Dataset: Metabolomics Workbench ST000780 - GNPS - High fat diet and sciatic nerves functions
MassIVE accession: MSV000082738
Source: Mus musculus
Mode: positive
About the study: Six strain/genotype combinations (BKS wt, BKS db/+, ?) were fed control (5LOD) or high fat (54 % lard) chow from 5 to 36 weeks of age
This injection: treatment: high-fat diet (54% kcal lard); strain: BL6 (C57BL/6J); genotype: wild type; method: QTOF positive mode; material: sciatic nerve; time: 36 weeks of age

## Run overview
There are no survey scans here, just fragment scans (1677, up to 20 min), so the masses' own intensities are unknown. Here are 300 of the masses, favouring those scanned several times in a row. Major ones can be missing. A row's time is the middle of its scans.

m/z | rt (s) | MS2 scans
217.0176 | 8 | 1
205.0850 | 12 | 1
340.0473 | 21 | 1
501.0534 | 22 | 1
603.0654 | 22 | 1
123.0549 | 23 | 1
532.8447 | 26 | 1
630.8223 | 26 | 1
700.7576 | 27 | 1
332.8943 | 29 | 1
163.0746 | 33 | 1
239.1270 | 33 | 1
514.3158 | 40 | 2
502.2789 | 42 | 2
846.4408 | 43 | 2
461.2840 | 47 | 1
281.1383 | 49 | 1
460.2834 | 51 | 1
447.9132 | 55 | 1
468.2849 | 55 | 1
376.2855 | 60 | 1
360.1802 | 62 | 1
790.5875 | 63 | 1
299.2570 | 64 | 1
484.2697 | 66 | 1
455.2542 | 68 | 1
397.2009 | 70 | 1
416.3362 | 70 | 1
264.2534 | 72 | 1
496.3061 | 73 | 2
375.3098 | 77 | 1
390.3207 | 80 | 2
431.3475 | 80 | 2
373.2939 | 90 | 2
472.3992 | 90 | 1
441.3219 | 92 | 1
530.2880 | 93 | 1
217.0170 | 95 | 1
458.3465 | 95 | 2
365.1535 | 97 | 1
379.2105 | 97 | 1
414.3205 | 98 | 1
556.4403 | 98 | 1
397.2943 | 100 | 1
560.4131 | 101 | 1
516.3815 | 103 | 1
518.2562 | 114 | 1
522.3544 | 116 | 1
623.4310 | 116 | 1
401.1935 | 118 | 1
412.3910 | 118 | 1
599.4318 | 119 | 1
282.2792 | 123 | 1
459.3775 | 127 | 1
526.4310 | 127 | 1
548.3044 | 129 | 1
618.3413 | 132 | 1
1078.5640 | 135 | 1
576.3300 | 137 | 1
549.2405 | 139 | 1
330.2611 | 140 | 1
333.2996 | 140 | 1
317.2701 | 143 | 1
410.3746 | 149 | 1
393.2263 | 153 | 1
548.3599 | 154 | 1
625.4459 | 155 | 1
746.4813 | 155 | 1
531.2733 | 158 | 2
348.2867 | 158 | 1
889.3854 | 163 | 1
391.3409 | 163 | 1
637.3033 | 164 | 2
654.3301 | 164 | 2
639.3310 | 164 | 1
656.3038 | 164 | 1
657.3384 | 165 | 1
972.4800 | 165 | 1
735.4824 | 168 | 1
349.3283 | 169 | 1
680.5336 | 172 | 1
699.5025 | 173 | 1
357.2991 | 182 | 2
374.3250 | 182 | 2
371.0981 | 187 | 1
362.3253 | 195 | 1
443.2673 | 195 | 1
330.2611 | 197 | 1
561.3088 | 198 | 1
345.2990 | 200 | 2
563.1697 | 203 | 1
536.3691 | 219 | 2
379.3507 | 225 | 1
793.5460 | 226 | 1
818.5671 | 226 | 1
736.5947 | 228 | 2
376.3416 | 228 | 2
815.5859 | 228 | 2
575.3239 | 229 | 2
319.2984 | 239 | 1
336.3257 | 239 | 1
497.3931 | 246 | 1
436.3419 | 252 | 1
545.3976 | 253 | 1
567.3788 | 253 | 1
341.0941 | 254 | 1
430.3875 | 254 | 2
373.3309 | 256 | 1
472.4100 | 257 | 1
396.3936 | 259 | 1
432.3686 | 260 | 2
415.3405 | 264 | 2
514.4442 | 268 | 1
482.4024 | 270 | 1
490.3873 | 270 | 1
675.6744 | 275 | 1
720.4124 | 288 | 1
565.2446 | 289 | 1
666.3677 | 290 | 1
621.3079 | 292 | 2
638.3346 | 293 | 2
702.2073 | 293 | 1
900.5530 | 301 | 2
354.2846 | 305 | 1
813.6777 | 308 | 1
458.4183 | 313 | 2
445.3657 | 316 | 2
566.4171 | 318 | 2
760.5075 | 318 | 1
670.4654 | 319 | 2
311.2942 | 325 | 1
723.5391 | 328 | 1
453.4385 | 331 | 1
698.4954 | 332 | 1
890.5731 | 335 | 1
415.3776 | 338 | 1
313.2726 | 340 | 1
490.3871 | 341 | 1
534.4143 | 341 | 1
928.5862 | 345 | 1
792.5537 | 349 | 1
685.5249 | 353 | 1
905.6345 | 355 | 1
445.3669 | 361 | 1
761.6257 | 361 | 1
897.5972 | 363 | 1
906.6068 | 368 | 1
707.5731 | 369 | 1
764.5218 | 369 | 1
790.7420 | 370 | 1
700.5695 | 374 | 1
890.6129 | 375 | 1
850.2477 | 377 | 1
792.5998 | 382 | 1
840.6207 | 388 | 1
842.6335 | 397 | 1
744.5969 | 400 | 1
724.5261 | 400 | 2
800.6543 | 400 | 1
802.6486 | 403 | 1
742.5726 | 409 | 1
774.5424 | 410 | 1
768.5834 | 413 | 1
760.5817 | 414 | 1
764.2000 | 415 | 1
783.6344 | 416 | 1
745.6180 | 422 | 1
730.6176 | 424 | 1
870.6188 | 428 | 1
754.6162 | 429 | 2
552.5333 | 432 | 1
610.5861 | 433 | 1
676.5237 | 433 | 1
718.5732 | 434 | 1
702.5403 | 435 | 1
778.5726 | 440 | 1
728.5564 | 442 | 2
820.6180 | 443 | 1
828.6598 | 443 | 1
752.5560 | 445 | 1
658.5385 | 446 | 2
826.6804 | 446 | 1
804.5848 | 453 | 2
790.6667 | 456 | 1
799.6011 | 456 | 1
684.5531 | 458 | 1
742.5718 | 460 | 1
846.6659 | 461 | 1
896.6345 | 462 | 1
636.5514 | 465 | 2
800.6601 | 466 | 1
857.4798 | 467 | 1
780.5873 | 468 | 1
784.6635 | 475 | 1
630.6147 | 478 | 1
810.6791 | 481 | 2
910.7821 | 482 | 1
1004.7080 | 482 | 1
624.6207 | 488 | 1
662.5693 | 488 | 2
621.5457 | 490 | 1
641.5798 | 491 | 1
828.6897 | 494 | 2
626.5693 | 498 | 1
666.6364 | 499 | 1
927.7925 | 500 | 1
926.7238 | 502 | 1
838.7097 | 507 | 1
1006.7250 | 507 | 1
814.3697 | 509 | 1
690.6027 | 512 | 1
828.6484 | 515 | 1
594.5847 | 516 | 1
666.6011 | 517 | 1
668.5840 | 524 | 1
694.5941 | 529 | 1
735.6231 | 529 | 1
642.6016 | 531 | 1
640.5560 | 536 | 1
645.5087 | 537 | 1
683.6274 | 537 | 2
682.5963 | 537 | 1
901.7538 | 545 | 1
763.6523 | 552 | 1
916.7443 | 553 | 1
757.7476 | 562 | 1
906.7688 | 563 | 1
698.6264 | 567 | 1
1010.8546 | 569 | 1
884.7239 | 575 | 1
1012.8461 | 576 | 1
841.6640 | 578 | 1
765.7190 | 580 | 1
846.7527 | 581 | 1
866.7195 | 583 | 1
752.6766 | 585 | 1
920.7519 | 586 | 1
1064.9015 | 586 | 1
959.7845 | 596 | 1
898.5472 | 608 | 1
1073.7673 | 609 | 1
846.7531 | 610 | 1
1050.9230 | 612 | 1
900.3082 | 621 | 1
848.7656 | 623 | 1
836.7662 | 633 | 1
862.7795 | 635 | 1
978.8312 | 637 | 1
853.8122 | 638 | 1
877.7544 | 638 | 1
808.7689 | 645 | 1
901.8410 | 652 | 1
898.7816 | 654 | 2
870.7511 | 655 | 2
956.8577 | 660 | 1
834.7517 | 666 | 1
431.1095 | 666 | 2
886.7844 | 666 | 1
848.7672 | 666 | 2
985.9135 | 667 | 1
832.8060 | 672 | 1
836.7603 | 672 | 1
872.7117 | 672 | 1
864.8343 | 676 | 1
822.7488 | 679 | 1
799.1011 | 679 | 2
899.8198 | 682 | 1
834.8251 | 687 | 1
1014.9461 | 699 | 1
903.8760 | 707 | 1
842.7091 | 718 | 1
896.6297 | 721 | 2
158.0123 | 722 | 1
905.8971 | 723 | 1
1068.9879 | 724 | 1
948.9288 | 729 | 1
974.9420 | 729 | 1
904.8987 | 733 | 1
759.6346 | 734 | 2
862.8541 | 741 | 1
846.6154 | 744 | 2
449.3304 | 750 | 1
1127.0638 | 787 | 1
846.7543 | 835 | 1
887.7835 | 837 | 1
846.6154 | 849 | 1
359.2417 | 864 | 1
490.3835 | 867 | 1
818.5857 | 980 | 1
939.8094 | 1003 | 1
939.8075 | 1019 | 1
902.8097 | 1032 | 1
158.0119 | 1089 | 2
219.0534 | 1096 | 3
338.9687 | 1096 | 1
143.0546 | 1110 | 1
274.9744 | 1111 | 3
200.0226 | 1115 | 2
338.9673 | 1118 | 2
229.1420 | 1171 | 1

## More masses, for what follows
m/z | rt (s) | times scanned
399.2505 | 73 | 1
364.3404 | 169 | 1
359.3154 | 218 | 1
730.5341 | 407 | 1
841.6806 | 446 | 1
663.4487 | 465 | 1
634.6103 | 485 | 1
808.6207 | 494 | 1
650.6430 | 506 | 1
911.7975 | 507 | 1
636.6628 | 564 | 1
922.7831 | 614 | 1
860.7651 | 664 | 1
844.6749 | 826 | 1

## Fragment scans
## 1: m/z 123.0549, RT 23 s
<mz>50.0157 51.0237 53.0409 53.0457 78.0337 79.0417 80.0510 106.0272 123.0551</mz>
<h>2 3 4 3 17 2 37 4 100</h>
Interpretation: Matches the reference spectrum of Nicotinamide. Formula C6H6N2O, ion [M+H]+, structure NC(=O)c1cccnc1. Stereochemistry is not determined.
Assigned peaks:
  51.0237 C4H3+ (C2H4N2O lost)
  78.0337 C5H4N+ (CH3NO lost)
  123.0551 C6H7N2O+ (precursor)

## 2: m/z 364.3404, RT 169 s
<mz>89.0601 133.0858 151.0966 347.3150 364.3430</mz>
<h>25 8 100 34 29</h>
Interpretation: [M+NH4]+ of C20H42O4; probably 2-[2-(2-tetradecoxyethoxy)ethoxy]ethanol, CCCCCCCCCCCCCCOCCOCCOCCO or a near isomer.
Assigned peaks:
  151.0966 C6H15O4+
  347.3150 C20H43O4+ (NH3 lost)
  364.3430 C20H46NO4+ (precursor)

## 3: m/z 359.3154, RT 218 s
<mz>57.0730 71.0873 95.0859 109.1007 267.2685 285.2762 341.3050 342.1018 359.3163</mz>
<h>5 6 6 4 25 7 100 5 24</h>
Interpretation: C21H42O4, [M+H]+: MG 18:0 or an isomer (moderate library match). The spectrum gives chain length, not branching or attachment site.
Assigned peaks:
  95.0859 C7H11+
  109.1007 C8H13+
  267.2685 C18H35O+ (C3H8O3 lost)
  341.3050 C21H41O3+ (H2O lost)
  359.3163 C21H43O4+ (precursor)

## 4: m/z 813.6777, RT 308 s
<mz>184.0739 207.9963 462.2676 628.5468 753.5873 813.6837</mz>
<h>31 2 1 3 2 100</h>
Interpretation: Lipid: SM 42:2;O2 (C47H93N2O6P, [M+H]+). Sum composition; the individual chains are not resolved.
Assigned peaks:
  184.0739 C5H15NO4P+
  628.5468 C37H75NO4P+
  813.6837 C47H94N2O6P+ (precursor)

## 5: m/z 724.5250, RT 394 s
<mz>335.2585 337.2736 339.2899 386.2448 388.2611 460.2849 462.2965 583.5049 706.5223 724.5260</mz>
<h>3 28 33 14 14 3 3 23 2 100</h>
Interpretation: A weak lead: PE O-36:5, C41H74NO7P, [M+H]+.
Assigned peaks:
  335.2585 C21H35O3+
  337.2736 C21H37O3+
  339.2899 C21H39O3+
  386.2448 C20H37NO4P+
  388.2611 C20H39NO4P+
  460.2849 C23H43NO6P+
  462.2965 C23H45NO6P+
  706.5223 C41H73NO6P+ (H2O lost)
  724.5260 C41H75NO7P+ (precursor)

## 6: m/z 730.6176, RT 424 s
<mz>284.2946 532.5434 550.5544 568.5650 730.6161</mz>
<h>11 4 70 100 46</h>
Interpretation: Likely the lipid HexCer 36:0;O2 (C42H83NO8, [M+H]+).
Assigned peaks:
  284.2946 C18H38NO+
  532.5434 C36H70NO+
  550.5544 C36H72NO2+
  568.5650 C36H74NO3+
  730.6161 C42H84NO8+ (precursor)

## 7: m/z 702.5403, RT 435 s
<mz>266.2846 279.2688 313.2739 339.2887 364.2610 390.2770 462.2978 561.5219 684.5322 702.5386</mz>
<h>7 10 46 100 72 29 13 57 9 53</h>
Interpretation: Tentative: PE O-34:2 (C39H76NO7P, [M+H]+). Sum composition; the individual chains are not resolved.
Assigned peaks:
  266.2846 C18H36N+
  279.2688 C19H35O+
  313.2739 C19H37O3+
  339.2887 C21H39O3+
  364.2610 C18H39NO4P+
  462.2978 C23H45NO6P+
  561.5219 C37H69O3+
  702.5386 C39H77NO7P+ (precursor)

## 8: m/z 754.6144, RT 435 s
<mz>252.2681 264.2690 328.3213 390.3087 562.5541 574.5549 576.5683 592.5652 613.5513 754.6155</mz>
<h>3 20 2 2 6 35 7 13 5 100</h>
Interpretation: HexCer 18:1;O2/20:1, C44H83NO8, [M+H]+; hexosylceramide by its class-specific fragments. Double-bond positions are not determined.
Assigned peaks:
  252.2681 C17H34N+
  264.2690 C18H34N+
  328.3213 C20H42NO2+
  562.5541 C37H72NO2+
  574.5549 C38H72NO2+
  576.5683 C42H72+•
  592.5652 C38H74NO3+
  754.6155 C44H84NO8+ (precursor)

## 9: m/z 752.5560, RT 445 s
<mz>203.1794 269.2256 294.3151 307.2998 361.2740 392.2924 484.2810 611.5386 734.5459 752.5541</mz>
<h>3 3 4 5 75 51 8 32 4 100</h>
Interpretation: [M+H]+ of PE O-38:5, C43H78NO7P; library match, given at the level the spectrum supports.
Assigned peaks:
  203.1794 C15H23+
  269.2256 C20H29+
  294.3151 C20H40N+
  307.2998 C21H39O+
  361.2740 C23H37O3+
  392.2924 C20H43NO4P+
  484.2810 C25H43NO6P+
  734.5459 C43H77NO6P+ (H2O lost)
  752.5541 C43H79NO7P+ (precursor)

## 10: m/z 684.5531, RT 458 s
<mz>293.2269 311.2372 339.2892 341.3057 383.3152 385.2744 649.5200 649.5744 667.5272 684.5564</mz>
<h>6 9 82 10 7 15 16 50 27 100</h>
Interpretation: [M+NH4]+ of DG 18:1_22:6, C43H70O5 (rule-based lipid annotation). Chain lengths come from the fragments; sn-positions and double-bond positions are open.
Assigned peaks:
  293.2269 C22H29+
  311.2372 C22H31O+
  339.2892 C21H39O3+
  341.3057 C21H41O3+
  383.3152 C23H43O4+
  385.2744 C25H37O3+
  649.5200 C43H69O4+ (H2O + NH3 lost)
  667.5272 C43H71O5+ (NH3 lost)
  684.5564 C43H74NO5+ (precursor)

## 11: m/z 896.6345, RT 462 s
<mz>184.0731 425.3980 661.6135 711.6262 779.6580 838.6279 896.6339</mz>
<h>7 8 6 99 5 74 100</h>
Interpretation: Lipid: PS 44:4 (C50H90NO10P, [M+H]+). Only the total of carbons and double bonds is known.
Assigned peaks:
  425.3980 C27H53O3+
  661.6135 C43H81O4+
  838.6279 C48H89NO8P+ (C2H2O2 lost)
  896.6339 C50H91NO10P+ (precursor)

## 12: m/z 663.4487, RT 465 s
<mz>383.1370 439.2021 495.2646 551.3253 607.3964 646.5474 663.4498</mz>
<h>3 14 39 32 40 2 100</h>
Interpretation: Level 2: Tris(2,4-di-tert-butylphenyl)phosphate | C42H63O4P | [M+H]+ | CC(C)(C)c1ccc(OP(=O)(Oc2ccc(C(C)(C)C)cc2C(C)(C)C)Oc2ccc(C(C)(C)C)cc2C(C)(C)C)c(C(C)(C)C)c1.
Assigned peaks:
  439.2021 C26H32O4P+
  495.2646 C30H40O4P+
  607.3964 C38H56O4P+ (C4H8 lost)
  663.4498 C42H64O4P+ (precursor)

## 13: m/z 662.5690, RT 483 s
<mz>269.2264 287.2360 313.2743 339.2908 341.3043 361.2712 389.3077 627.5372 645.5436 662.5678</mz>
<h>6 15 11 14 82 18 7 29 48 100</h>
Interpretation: [M+NH4]+ of DG 38:4, C41H72O5 (rule-based lipid annotation).
Assigned peaks:
  269.2264 C20H29+
  287.2360 C20H31O+
  313.2743 C19H37O3+
  339.2908 C21H39O3+
  341.3043 C21H41O3+
  389.3077 C25H41O3+
  627.5372 C41H71O4+ (H2O + NH3 lost)
  645.5436 C41H73O5+ (NH3 lost)
  662.5678 C41H76NO5+ (precursor)

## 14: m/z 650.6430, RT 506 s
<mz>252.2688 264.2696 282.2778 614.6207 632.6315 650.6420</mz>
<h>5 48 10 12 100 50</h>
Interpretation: Level 3: Cer 18:1;O2/24:0 | C42H83NO3 | [M+H]+. Double-bond positions are not determined.
Assigned peaks:
  252.2688 C17H34N+
  264.2696 C18H34N+
  282.2778 C18H36NO+
  614.6207 C42H80NO+ (2 H2O lost)
  632.6315 C42H82NO2+ (H2O lost)
  650.6420 C42H84NO3+ (precursor)

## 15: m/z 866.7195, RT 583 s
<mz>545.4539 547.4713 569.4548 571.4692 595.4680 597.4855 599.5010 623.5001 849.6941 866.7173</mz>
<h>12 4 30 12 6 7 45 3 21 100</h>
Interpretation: triacylglycerol; TG 52:7; C55H92O6; [M+NH4]+. Only the total of carbons and double bonds is known.
Assigned peaks:
  545.4539 C35H61O4+
  547.4713 C35H63O4+
  569.4548 C37H61O4+
  571.4692 C37H63O4+
  597.4855 C39H65O4+
  599.5010 C39H67O4+
  849.6941 C55H93O6+ (NH3 lost)
  866.7173 C55H96NO6+ (precursor)

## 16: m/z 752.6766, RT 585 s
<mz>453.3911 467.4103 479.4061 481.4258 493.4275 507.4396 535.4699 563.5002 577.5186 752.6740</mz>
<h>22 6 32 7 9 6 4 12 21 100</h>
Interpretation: Lipid: TG 43:1 (C46H86O6, [M+NH4]+). Sum composition; the individual chains are not resolved.
Assigned peaks:
  467.4103 C29H55O4+
  481.4258 C30H57O4+
  493.4275 C31H57O4+
  507.4396 C32H59O4+
  535.4699 C34H63O4+
  577.5186 C37H69O4+
  752.6740 C46H90NO6+ (precursor)

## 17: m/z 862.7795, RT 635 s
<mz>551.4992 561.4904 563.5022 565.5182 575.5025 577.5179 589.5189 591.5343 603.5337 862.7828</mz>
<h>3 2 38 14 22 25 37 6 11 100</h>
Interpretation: triacylglycerol; TG 51:2; C54H100O6; [M+NH4]+.
Assigned peaks:
  561.4904 C36H65O4+
  563.5022 C36H67O4+
  565.5182 C36H69O4+
  575.5025 C37H67O4+
  577.5179 C37H69O4+
  589.5189 C38H69O4+
  591.5343 C38H71O4+
  603.5337 C39H71O4+
  862.7828 C54H104NO6+ (precursor)

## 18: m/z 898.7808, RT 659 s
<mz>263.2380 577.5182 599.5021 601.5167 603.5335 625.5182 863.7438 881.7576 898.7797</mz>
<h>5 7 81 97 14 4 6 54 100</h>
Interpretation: Lipid: TG 54:5 (C57H100O6, [M+NH4]+). Only the total of carbons and double bonds is known.
Assigned peaks:
  263.2380 C18H31O+
  577.5182 C37H69O4+
  599.5021 C39H67O4+
  601.5167 C39H69O4+
  603.5335 C39H71O4+
  625.5182 C41H69O4+
  881.7576 C57H101O6+ (NH3 lost)
  898.7797 C57H104NO6+ (precursor)

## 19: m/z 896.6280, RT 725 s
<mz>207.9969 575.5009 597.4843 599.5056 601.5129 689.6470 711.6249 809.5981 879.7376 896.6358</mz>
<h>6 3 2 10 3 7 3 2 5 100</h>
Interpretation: A weak lead: PS 42:1, C48H92NO10P, [M+Na]+.

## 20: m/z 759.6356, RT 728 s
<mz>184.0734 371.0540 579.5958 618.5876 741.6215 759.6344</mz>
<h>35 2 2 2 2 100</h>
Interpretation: Lipid: SM 38:1;O2 (C43H87N2O6P, [M+H]+).
Assigned peaks:
  184.0734 C5H15NO4P+
  759.6344 C43H88N2O6P+ (precursor)

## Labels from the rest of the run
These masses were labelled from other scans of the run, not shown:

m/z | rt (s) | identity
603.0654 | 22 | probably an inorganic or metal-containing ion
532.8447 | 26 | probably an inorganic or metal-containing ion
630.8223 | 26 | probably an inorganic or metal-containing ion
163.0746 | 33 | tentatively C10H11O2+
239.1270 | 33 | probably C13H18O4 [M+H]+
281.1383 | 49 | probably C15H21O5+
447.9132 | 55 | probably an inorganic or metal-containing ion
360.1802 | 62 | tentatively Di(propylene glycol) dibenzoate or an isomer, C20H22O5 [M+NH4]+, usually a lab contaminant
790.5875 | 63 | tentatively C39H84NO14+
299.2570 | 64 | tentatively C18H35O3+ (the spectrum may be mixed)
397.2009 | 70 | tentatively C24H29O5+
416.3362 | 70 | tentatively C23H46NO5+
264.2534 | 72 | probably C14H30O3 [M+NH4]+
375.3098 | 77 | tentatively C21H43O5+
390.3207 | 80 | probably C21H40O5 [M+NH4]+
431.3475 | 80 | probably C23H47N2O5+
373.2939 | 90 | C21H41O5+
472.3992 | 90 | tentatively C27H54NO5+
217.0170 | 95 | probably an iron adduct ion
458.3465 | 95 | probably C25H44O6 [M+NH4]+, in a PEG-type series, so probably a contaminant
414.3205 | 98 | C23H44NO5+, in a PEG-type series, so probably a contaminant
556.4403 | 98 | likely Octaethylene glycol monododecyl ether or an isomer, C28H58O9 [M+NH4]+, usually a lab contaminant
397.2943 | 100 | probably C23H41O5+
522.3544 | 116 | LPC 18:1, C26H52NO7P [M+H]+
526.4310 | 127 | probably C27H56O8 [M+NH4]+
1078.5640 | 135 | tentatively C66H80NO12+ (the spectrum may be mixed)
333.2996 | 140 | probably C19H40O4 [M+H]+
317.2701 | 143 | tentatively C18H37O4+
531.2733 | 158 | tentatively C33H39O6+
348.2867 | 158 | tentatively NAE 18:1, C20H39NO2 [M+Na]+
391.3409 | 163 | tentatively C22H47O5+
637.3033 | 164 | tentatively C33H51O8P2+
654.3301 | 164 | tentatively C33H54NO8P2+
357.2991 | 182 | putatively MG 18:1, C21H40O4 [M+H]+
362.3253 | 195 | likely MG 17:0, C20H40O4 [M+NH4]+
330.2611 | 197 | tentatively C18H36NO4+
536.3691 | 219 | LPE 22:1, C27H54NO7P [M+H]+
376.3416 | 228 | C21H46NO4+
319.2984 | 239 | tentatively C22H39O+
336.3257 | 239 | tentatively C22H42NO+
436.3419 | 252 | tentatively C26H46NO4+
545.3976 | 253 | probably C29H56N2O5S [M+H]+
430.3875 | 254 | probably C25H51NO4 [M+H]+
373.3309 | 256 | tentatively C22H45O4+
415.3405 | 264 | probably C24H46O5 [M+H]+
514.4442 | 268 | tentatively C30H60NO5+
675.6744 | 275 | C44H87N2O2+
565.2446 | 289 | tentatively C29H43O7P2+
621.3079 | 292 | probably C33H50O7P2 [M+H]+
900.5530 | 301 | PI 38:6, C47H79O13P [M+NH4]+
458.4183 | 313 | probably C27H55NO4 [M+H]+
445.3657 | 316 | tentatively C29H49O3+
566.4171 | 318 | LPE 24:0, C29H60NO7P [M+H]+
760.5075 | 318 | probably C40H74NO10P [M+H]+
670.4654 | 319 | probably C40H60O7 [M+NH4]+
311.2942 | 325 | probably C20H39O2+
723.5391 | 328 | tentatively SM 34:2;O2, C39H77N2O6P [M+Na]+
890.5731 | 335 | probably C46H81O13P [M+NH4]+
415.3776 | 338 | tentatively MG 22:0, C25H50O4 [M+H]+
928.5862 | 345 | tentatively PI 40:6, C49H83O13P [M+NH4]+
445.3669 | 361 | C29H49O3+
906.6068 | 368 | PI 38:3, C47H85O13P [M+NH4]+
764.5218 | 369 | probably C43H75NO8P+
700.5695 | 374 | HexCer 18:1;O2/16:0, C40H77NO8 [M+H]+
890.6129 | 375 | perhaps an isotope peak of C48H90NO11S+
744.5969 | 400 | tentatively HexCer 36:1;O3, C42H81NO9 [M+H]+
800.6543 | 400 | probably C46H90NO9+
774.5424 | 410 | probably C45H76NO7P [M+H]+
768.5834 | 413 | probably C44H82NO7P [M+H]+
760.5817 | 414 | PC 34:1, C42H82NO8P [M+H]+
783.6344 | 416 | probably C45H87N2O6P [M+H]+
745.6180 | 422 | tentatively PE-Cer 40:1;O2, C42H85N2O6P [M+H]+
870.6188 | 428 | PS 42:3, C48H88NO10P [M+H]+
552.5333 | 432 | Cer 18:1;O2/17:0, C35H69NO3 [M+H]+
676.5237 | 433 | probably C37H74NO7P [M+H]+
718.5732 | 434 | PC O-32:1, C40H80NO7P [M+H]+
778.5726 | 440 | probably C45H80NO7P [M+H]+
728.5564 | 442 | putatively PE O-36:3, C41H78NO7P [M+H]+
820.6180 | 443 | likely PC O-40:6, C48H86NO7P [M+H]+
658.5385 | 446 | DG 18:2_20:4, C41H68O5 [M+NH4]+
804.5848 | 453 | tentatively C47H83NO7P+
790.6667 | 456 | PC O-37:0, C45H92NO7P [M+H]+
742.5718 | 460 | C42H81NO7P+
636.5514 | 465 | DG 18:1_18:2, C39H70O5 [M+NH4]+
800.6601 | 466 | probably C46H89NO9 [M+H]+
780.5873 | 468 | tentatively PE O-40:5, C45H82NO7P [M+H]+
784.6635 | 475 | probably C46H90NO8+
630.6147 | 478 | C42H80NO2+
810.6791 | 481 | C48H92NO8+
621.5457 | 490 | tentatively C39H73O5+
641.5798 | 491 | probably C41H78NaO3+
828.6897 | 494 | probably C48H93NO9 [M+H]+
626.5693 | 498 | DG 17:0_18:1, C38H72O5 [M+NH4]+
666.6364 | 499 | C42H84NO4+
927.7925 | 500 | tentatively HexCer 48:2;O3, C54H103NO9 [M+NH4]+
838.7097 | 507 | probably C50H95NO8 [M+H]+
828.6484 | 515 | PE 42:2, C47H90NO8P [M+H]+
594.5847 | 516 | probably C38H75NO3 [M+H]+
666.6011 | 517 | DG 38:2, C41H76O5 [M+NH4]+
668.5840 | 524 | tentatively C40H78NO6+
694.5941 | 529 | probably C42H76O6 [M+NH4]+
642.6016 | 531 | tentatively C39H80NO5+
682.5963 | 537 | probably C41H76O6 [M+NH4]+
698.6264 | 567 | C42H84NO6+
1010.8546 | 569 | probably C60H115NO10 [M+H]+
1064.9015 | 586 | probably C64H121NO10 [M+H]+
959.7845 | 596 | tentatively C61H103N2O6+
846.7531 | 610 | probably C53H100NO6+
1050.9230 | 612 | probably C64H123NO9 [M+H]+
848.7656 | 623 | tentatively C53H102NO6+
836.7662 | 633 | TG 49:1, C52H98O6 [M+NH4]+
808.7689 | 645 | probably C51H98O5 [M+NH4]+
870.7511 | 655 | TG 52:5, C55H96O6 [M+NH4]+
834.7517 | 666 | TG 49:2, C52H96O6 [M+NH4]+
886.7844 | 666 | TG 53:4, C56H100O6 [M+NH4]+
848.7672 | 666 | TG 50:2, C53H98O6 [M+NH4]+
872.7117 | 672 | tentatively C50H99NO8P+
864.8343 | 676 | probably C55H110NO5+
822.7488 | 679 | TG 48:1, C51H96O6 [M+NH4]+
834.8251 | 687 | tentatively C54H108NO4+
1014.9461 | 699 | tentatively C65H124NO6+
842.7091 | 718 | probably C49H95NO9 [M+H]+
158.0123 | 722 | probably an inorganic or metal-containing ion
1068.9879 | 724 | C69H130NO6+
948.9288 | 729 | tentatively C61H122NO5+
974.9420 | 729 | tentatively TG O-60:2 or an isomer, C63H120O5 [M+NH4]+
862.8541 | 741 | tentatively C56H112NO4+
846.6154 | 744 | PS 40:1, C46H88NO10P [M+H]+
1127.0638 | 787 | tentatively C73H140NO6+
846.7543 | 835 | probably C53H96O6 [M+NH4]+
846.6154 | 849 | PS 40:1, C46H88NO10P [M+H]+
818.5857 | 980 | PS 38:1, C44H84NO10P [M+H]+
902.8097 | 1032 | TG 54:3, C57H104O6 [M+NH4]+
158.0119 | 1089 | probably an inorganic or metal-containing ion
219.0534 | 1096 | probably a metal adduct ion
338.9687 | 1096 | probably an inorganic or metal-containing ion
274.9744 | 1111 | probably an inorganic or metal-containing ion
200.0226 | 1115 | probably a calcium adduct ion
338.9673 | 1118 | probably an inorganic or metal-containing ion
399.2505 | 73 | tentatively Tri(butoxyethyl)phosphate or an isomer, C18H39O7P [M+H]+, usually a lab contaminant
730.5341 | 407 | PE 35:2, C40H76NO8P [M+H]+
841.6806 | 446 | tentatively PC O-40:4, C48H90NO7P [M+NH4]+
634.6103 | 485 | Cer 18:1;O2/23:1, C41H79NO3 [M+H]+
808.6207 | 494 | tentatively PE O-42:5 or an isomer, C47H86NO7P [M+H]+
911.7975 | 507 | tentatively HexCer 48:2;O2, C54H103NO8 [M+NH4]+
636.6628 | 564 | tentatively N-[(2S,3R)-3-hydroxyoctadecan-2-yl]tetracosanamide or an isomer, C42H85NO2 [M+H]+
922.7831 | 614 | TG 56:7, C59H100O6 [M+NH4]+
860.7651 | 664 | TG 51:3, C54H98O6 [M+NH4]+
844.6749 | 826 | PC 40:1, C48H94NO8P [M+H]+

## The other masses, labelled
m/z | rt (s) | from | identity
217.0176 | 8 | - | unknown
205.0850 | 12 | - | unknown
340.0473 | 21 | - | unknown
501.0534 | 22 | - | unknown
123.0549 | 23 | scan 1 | putatively Nicotinamide, C6H6N2O [M+H]+
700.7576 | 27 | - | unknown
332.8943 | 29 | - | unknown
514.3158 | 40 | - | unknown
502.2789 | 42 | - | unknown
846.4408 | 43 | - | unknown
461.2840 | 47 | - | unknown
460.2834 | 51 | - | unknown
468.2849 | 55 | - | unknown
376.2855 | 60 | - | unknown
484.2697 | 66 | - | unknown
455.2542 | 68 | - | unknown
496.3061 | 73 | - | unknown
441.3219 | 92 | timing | probably [M+H]+ of the molecule that gives 458.3465 (C25H44O6), in a PEG-type series, so probably a contaminant
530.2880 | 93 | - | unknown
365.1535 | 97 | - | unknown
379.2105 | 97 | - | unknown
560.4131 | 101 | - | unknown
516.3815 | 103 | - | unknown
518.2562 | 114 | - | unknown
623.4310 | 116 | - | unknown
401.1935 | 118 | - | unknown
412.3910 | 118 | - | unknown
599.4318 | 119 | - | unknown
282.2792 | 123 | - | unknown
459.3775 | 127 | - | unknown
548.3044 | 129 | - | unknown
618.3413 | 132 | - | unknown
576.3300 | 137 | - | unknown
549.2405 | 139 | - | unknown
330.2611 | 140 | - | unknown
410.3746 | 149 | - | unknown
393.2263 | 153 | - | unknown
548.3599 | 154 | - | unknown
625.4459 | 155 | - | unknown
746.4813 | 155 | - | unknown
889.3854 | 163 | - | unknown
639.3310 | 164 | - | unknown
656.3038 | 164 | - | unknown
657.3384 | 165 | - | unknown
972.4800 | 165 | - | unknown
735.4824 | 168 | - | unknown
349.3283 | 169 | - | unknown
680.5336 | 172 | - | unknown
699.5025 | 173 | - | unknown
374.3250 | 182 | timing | probably [M+NH4]+ of the molecule that gives 357.2991 (putatively MG 18:1)
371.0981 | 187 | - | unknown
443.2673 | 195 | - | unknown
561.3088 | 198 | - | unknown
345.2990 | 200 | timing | probably [M+H]+ of the molecule that gives 362.3253 (likely MG 17:0)
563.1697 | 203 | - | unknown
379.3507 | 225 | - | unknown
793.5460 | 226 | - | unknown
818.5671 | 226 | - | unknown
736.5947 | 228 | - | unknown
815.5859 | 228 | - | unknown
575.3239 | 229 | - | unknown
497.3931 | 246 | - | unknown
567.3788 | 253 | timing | probably [M+Na]+ of the molecule that gives 545.3976 (C29H56N2O5S)
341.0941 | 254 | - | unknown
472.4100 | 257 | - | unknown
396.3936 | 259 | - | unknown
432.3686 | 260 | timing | probably [M+NH4]+ of the molecule that gives 415.3405 (C24H46O5)
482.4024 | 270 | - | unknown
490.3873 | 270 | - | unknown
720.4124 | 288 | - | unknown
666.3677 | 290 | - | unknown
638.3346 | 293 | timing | probably [M+NH4]+ of the molecule that gives 621.3079 (C33H50O7P2)
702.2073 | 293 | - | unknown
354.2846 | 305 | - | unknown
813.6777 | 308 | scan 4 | SM 42:2;O2, C47H93N2O6P [M+H]+
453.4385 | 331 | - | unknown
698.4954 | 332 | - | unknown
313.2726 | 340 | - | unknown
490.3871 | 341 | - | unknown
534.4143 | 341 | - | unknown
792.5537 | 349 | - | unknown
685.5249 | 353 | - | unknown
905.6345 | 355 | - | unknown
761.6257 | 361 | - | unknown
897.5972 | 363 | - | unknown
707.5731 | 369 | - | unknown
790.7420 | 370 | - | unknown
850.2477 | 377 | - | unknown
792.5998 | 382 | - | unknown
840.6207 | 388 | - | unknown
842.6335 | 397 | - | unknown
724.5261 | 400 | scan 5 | tentatively PE O-36:5, C41H74NO7P [M+H]+
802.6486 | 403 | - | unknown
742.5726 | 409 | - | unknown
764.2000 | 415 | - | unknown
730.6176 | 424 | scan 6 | likely HexCer 36:0;O2, C42H83NO8 [M+H]+
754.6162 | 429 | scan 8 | HexCer 18:1;O2/20:1, C44H83NO8 [M+H]+
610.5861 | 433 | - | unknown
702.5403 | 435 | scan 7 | tentatively PE O-34:2 or an isomer, C39H76NO7P [M+H]+
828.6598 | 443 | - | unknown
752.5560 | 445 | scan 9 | putatively PE O-38:5, C43H78NO7P [M+H]+
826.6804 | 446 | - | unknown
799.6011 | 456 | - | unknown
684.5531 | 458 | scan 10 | DG 18:1_22:6, C43H70O5 [M+NH4]+
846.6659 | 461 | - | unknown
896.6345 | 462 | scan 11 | PS 44:4, C50H90NO10P [M+H]+
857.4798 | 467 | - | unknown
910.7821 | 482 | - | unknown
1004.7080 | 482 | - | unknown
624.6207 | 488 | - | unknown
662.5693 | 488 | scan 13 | DG 38:4, C41H72O5 [M+NH4]+
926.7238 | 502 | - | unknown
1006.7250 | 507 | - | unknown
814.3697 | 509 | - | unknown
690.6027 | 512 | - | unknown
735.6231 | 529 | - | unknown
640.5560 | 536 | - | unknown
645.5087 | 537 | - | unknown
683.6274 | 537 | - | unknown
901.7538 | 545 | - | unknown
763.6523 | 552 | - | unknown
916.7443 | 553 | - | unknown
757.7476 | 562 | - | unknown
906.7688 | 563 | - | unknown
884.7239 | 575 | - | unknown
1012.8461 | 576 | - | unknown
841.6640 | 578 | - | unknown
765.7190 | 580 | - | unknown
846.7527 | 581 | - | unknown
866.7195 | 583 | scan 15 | TG 52:7, C55H92O6 [M+NH4]+
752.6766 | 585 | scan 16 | TG 43:1, C46H86O6 [M+NH4]+
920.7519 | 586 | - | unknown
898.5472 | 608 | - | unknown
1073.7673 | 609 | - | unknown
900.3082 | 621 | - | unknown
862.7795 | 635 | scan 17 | TG 51:2, C54H100O6 [M+NH4]+
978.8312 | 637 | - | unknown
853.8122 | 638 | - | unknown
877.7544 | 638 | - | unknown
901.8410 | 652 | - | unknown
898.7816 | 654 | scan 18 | TG 54:5, C57H100O6 [M+NH4]+
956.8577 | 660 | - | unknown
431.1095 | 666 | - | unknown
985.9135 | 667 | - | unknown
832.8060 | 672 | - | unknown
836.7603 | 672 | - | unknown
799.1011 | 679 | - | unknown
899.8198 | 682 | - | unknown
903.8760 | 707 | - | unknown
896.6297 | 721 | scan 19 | tentatively PS 42:1, C48H92NO10P [M+Na]+
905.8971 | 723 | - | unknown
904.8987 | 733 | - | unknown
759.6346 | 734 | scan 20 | SM 38:1;O2, C43H87N2O6P [M+H]+
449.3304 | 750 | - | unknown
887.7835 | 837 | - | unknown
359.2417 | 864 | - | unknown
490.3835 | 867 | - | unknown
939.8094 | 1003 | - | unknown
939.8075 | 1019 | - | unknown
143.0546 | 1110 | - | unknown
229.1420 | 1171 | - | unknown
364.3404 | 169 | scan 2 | likely 2-[2-(2-tetradecoxyethoxy)ethoxy]ethanol or an isomer, C20H42O4 [M+NH4]+, usually a lab contaminant
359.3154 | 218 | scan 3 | tentatively MG 18:0 or an isomer, C21H42O4 [M+H]+
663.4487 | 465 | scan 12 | putatively Tris(2,4-di-tert-butylphenyl)phosphate, C42H63O4P [M+H]+, usually a lab contaminant
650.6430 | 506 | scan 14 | Cer 18:1;O2/24:0, C42H83NO3 [M+H]+

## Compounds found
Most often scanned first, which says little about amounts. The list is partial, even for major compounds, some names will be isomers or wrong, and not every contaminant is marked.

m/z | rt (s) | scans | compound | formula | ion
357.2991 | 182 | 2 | putatively MG 18:1 | C21H40O4 | [M+H]+
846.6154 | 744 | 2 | PS 40:1 | C46H88NO10P | [M+H]+
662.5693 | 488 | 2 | DG 38:4 | C41H72O5 | [M+NH4]+
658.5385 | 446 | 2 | DG 18:2_20:4 | C41H68O5 | [M+NH4]+
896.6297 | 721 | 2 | tentatively PS 42:1 | C48H92NO10P | [M+Na]+
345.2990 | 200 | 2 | likely MG 17:0 | C20H40O4 | probably [M+H]+
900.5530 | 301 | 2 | PI 38:6 | C47H79O13P | [M+NH4]+
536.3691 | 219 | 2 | LPE 22:1 | C27H54NO7P | [M+H]+
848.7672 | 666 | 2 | TG 50:2 | C53H98O6 | [M+NH4]+
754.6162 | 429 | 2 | HexCer 18:1;O2/20:1 | C44H83NO8 | [M+H]+
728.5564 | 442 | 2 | putatively PE O-36:3 | C41H78NO7P | [M+H]+
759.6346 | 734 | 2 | SM 38:1;O2 | C43H87N2O6P | [M+H]+
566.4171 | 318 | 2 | LPE 24:0 | C29H60NO7P | [M+H]+
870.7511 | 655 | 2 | TG 52:5 | C55H96O6 | [M+NH4]+
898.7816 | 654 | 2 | TG 54:5 | C57H100O6 | [M+NH4]+
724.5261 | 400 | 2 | tentatively PE O-36:5 | C41H74NO7P | [M+H]+
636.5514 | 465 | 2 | DG 18:1_18:2 | C39H70O5 | [M+NH4]+
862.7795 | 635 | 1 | TG 51:2 | C54H100O6 | [M+NH4]+
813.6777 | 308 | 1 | SM 42:2;O2 | C47H93N2O6P | [M+H]+
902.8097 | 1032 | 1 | TG 54:3 | C57H104O6 | [M+NH4]+
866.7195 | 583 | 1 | TG 52:7 | C55H92O6 | [M+NH4]+
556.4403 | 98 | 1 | likely Octaethylene glycol monododecyl ether or an isomer, usually a lab contaminant | C28H58O9 | [M+NH4]+
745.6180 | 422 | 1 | tentatively PE-Cer 40:1;O2 | C42H85N2O6P | [M+H]+
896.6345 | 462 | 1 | PS 44:4 | C50H90NO10P | [M+H]+
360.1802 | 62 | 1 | tentatively Di(propylene glycol) dibenzoate or an isomer, usually a lab contaminant | C20H22O5 | [M+NH4]+
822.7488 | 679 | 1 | TG 48:1 | C51H96O6 | [M+NH4]+
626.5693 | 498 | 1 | DG 17:0_18:1 | C38H72O5 | [M+NH4]+
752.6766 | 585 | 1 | TG 43:1 | C46H86O6 | [M+NH4]+
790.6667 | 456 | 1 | PC O-37:0 | C45H92NO7P | [M+H]+
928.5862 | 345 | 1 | tentatively PI 40:6 | C49H83O13P | [M+NH4]+
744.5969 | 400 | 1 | tentatively HexCer 36:1;O3 | C42H81NO9 | [M+H]+
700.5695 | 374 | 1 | HexCer 18:1;O2/16:0 | C40H77NO8 | [M+H]+
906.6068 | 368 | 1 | PI 38:3 | C47H85O13P | [M+NH4]+
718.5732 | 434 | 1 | PC O-32:1 | C40H80NO7P | [M+H]+
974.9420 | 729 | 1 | tentatively TG O-60:2 or an isomer | C63H120O5 | [M+NH4]+
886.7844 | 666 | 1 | TG 53:4 | C56H100O6 | [M+NH4]+
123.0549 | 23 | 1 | putatively Nicotinamide | C6H6N2O | [M+H]+
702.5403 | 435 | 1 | tentatively PE O-34:2 or an isomer | C39H76NO7P | [M+H]+
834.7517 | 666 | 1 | TG 49:2 | C52H96O6 | [M+NH4]+
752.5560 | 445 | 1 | putatively PE O-38:5 | C43H78NO7P | [M+H]+
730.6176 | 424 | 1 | likely HexCer 36:0;O2 | C42H83NO8 | [M+H]+
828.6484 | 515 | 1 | PE 42:2 | C47H90NO8P | [M+H]+
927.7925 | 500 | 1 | tentatively HexCer 48:2;O3 | C54H103NO9 | [M+NH4]+
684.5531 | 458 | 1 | DG 18:1_22:6 | C43H70O5 | [M+NH4]+
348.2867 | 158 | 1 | tentatively NAE 18:1 | C20H39NO2 | [M+Na]+
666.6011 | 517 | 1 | DG 38:2 | C41H76O5 | [M+NH4]+
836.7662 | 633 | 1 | TG 49:1 | C52H98O6 | [M+NH4]+
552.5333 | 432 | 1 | Cer 18:1;O2/17:0 | C35H69NO3 | [M+H]+
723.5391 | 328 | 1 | tentatively SM 34:2;O2 | C39H77N2O6P | [M+Na]+
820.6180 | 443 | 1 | likely PC O-40:6 | C48H86NO7P | [M+H]+
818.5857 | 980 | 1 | PS 38:1 | C44H84NO10P | [M+H]+
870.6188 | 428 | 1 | PS 42:3 | C48H88NO10P | [M+H]+
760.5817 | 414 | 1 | PC 34:1 | C42H82NO8P | [M+H]+
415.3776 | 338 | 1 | tentatively MG 22:0 | C25H50O4 | [M+H]+
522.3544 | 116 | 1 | LPC 18:1 | C26H52NO7P | [M+H]+
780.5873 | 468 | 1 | tentatively PE O-40:5 | C45H82NO7P | [M+H]+
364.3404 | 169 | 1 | likely 2-[2-(2-tetradecoxyethoxy)ethoxy]ethanol or an isomer, usually a lab contaminant | C20H42O4 | [M+NH4]+
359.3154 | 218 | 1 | tentatively MG 18:0 or an isomer | C21H42O4 | [M+H]+
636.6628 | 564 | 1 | tentatively N-[(2S,3R)-3-hydroxyoctadecan-2-yl]tetracosanamide or an isomer | C42H85NO2 | [M+H]+
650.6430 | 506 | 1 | Cer 18:1;O2/24:0 | C42H83NO3 | [M+H]+
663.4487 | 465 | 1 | putatively Tris(2,4-di-tert-butylphenyl)phosphate, usually a lab contaminant | C42H63O4P | [M+H]+
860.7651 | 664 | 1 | TG 51:3 | C54H98O6 | [M+NH4]+
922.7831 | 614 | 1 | TG 56:7 | C59H100O6 | [M+NH4]+
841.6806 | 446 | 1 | tentatively PC O-40:4 | C48H90NO7P | [M+NH4]+
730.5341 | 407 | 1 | PE 35:2 | C40H76NO8P | [M+H]+
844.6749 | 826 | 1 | PC 40:1 | C48H94NO8P | [M+H]+
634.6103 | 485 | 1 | Cer 18:1;O2/23:1 | C41H79NO3 | [M+H]+
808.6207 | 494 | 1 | tentatively PE O-42:5 or an isomer | C47H86NO7P | [M+H]+
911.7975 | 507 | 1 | tentatively HexCer 48:2;O2 | C54H103NO8 | [M+NH4]+
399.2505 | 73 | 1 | tentatively Tri(butoxyethyl)phosphate or an isomer, usually a lab contaminant | C18H39O7P | [M+H]+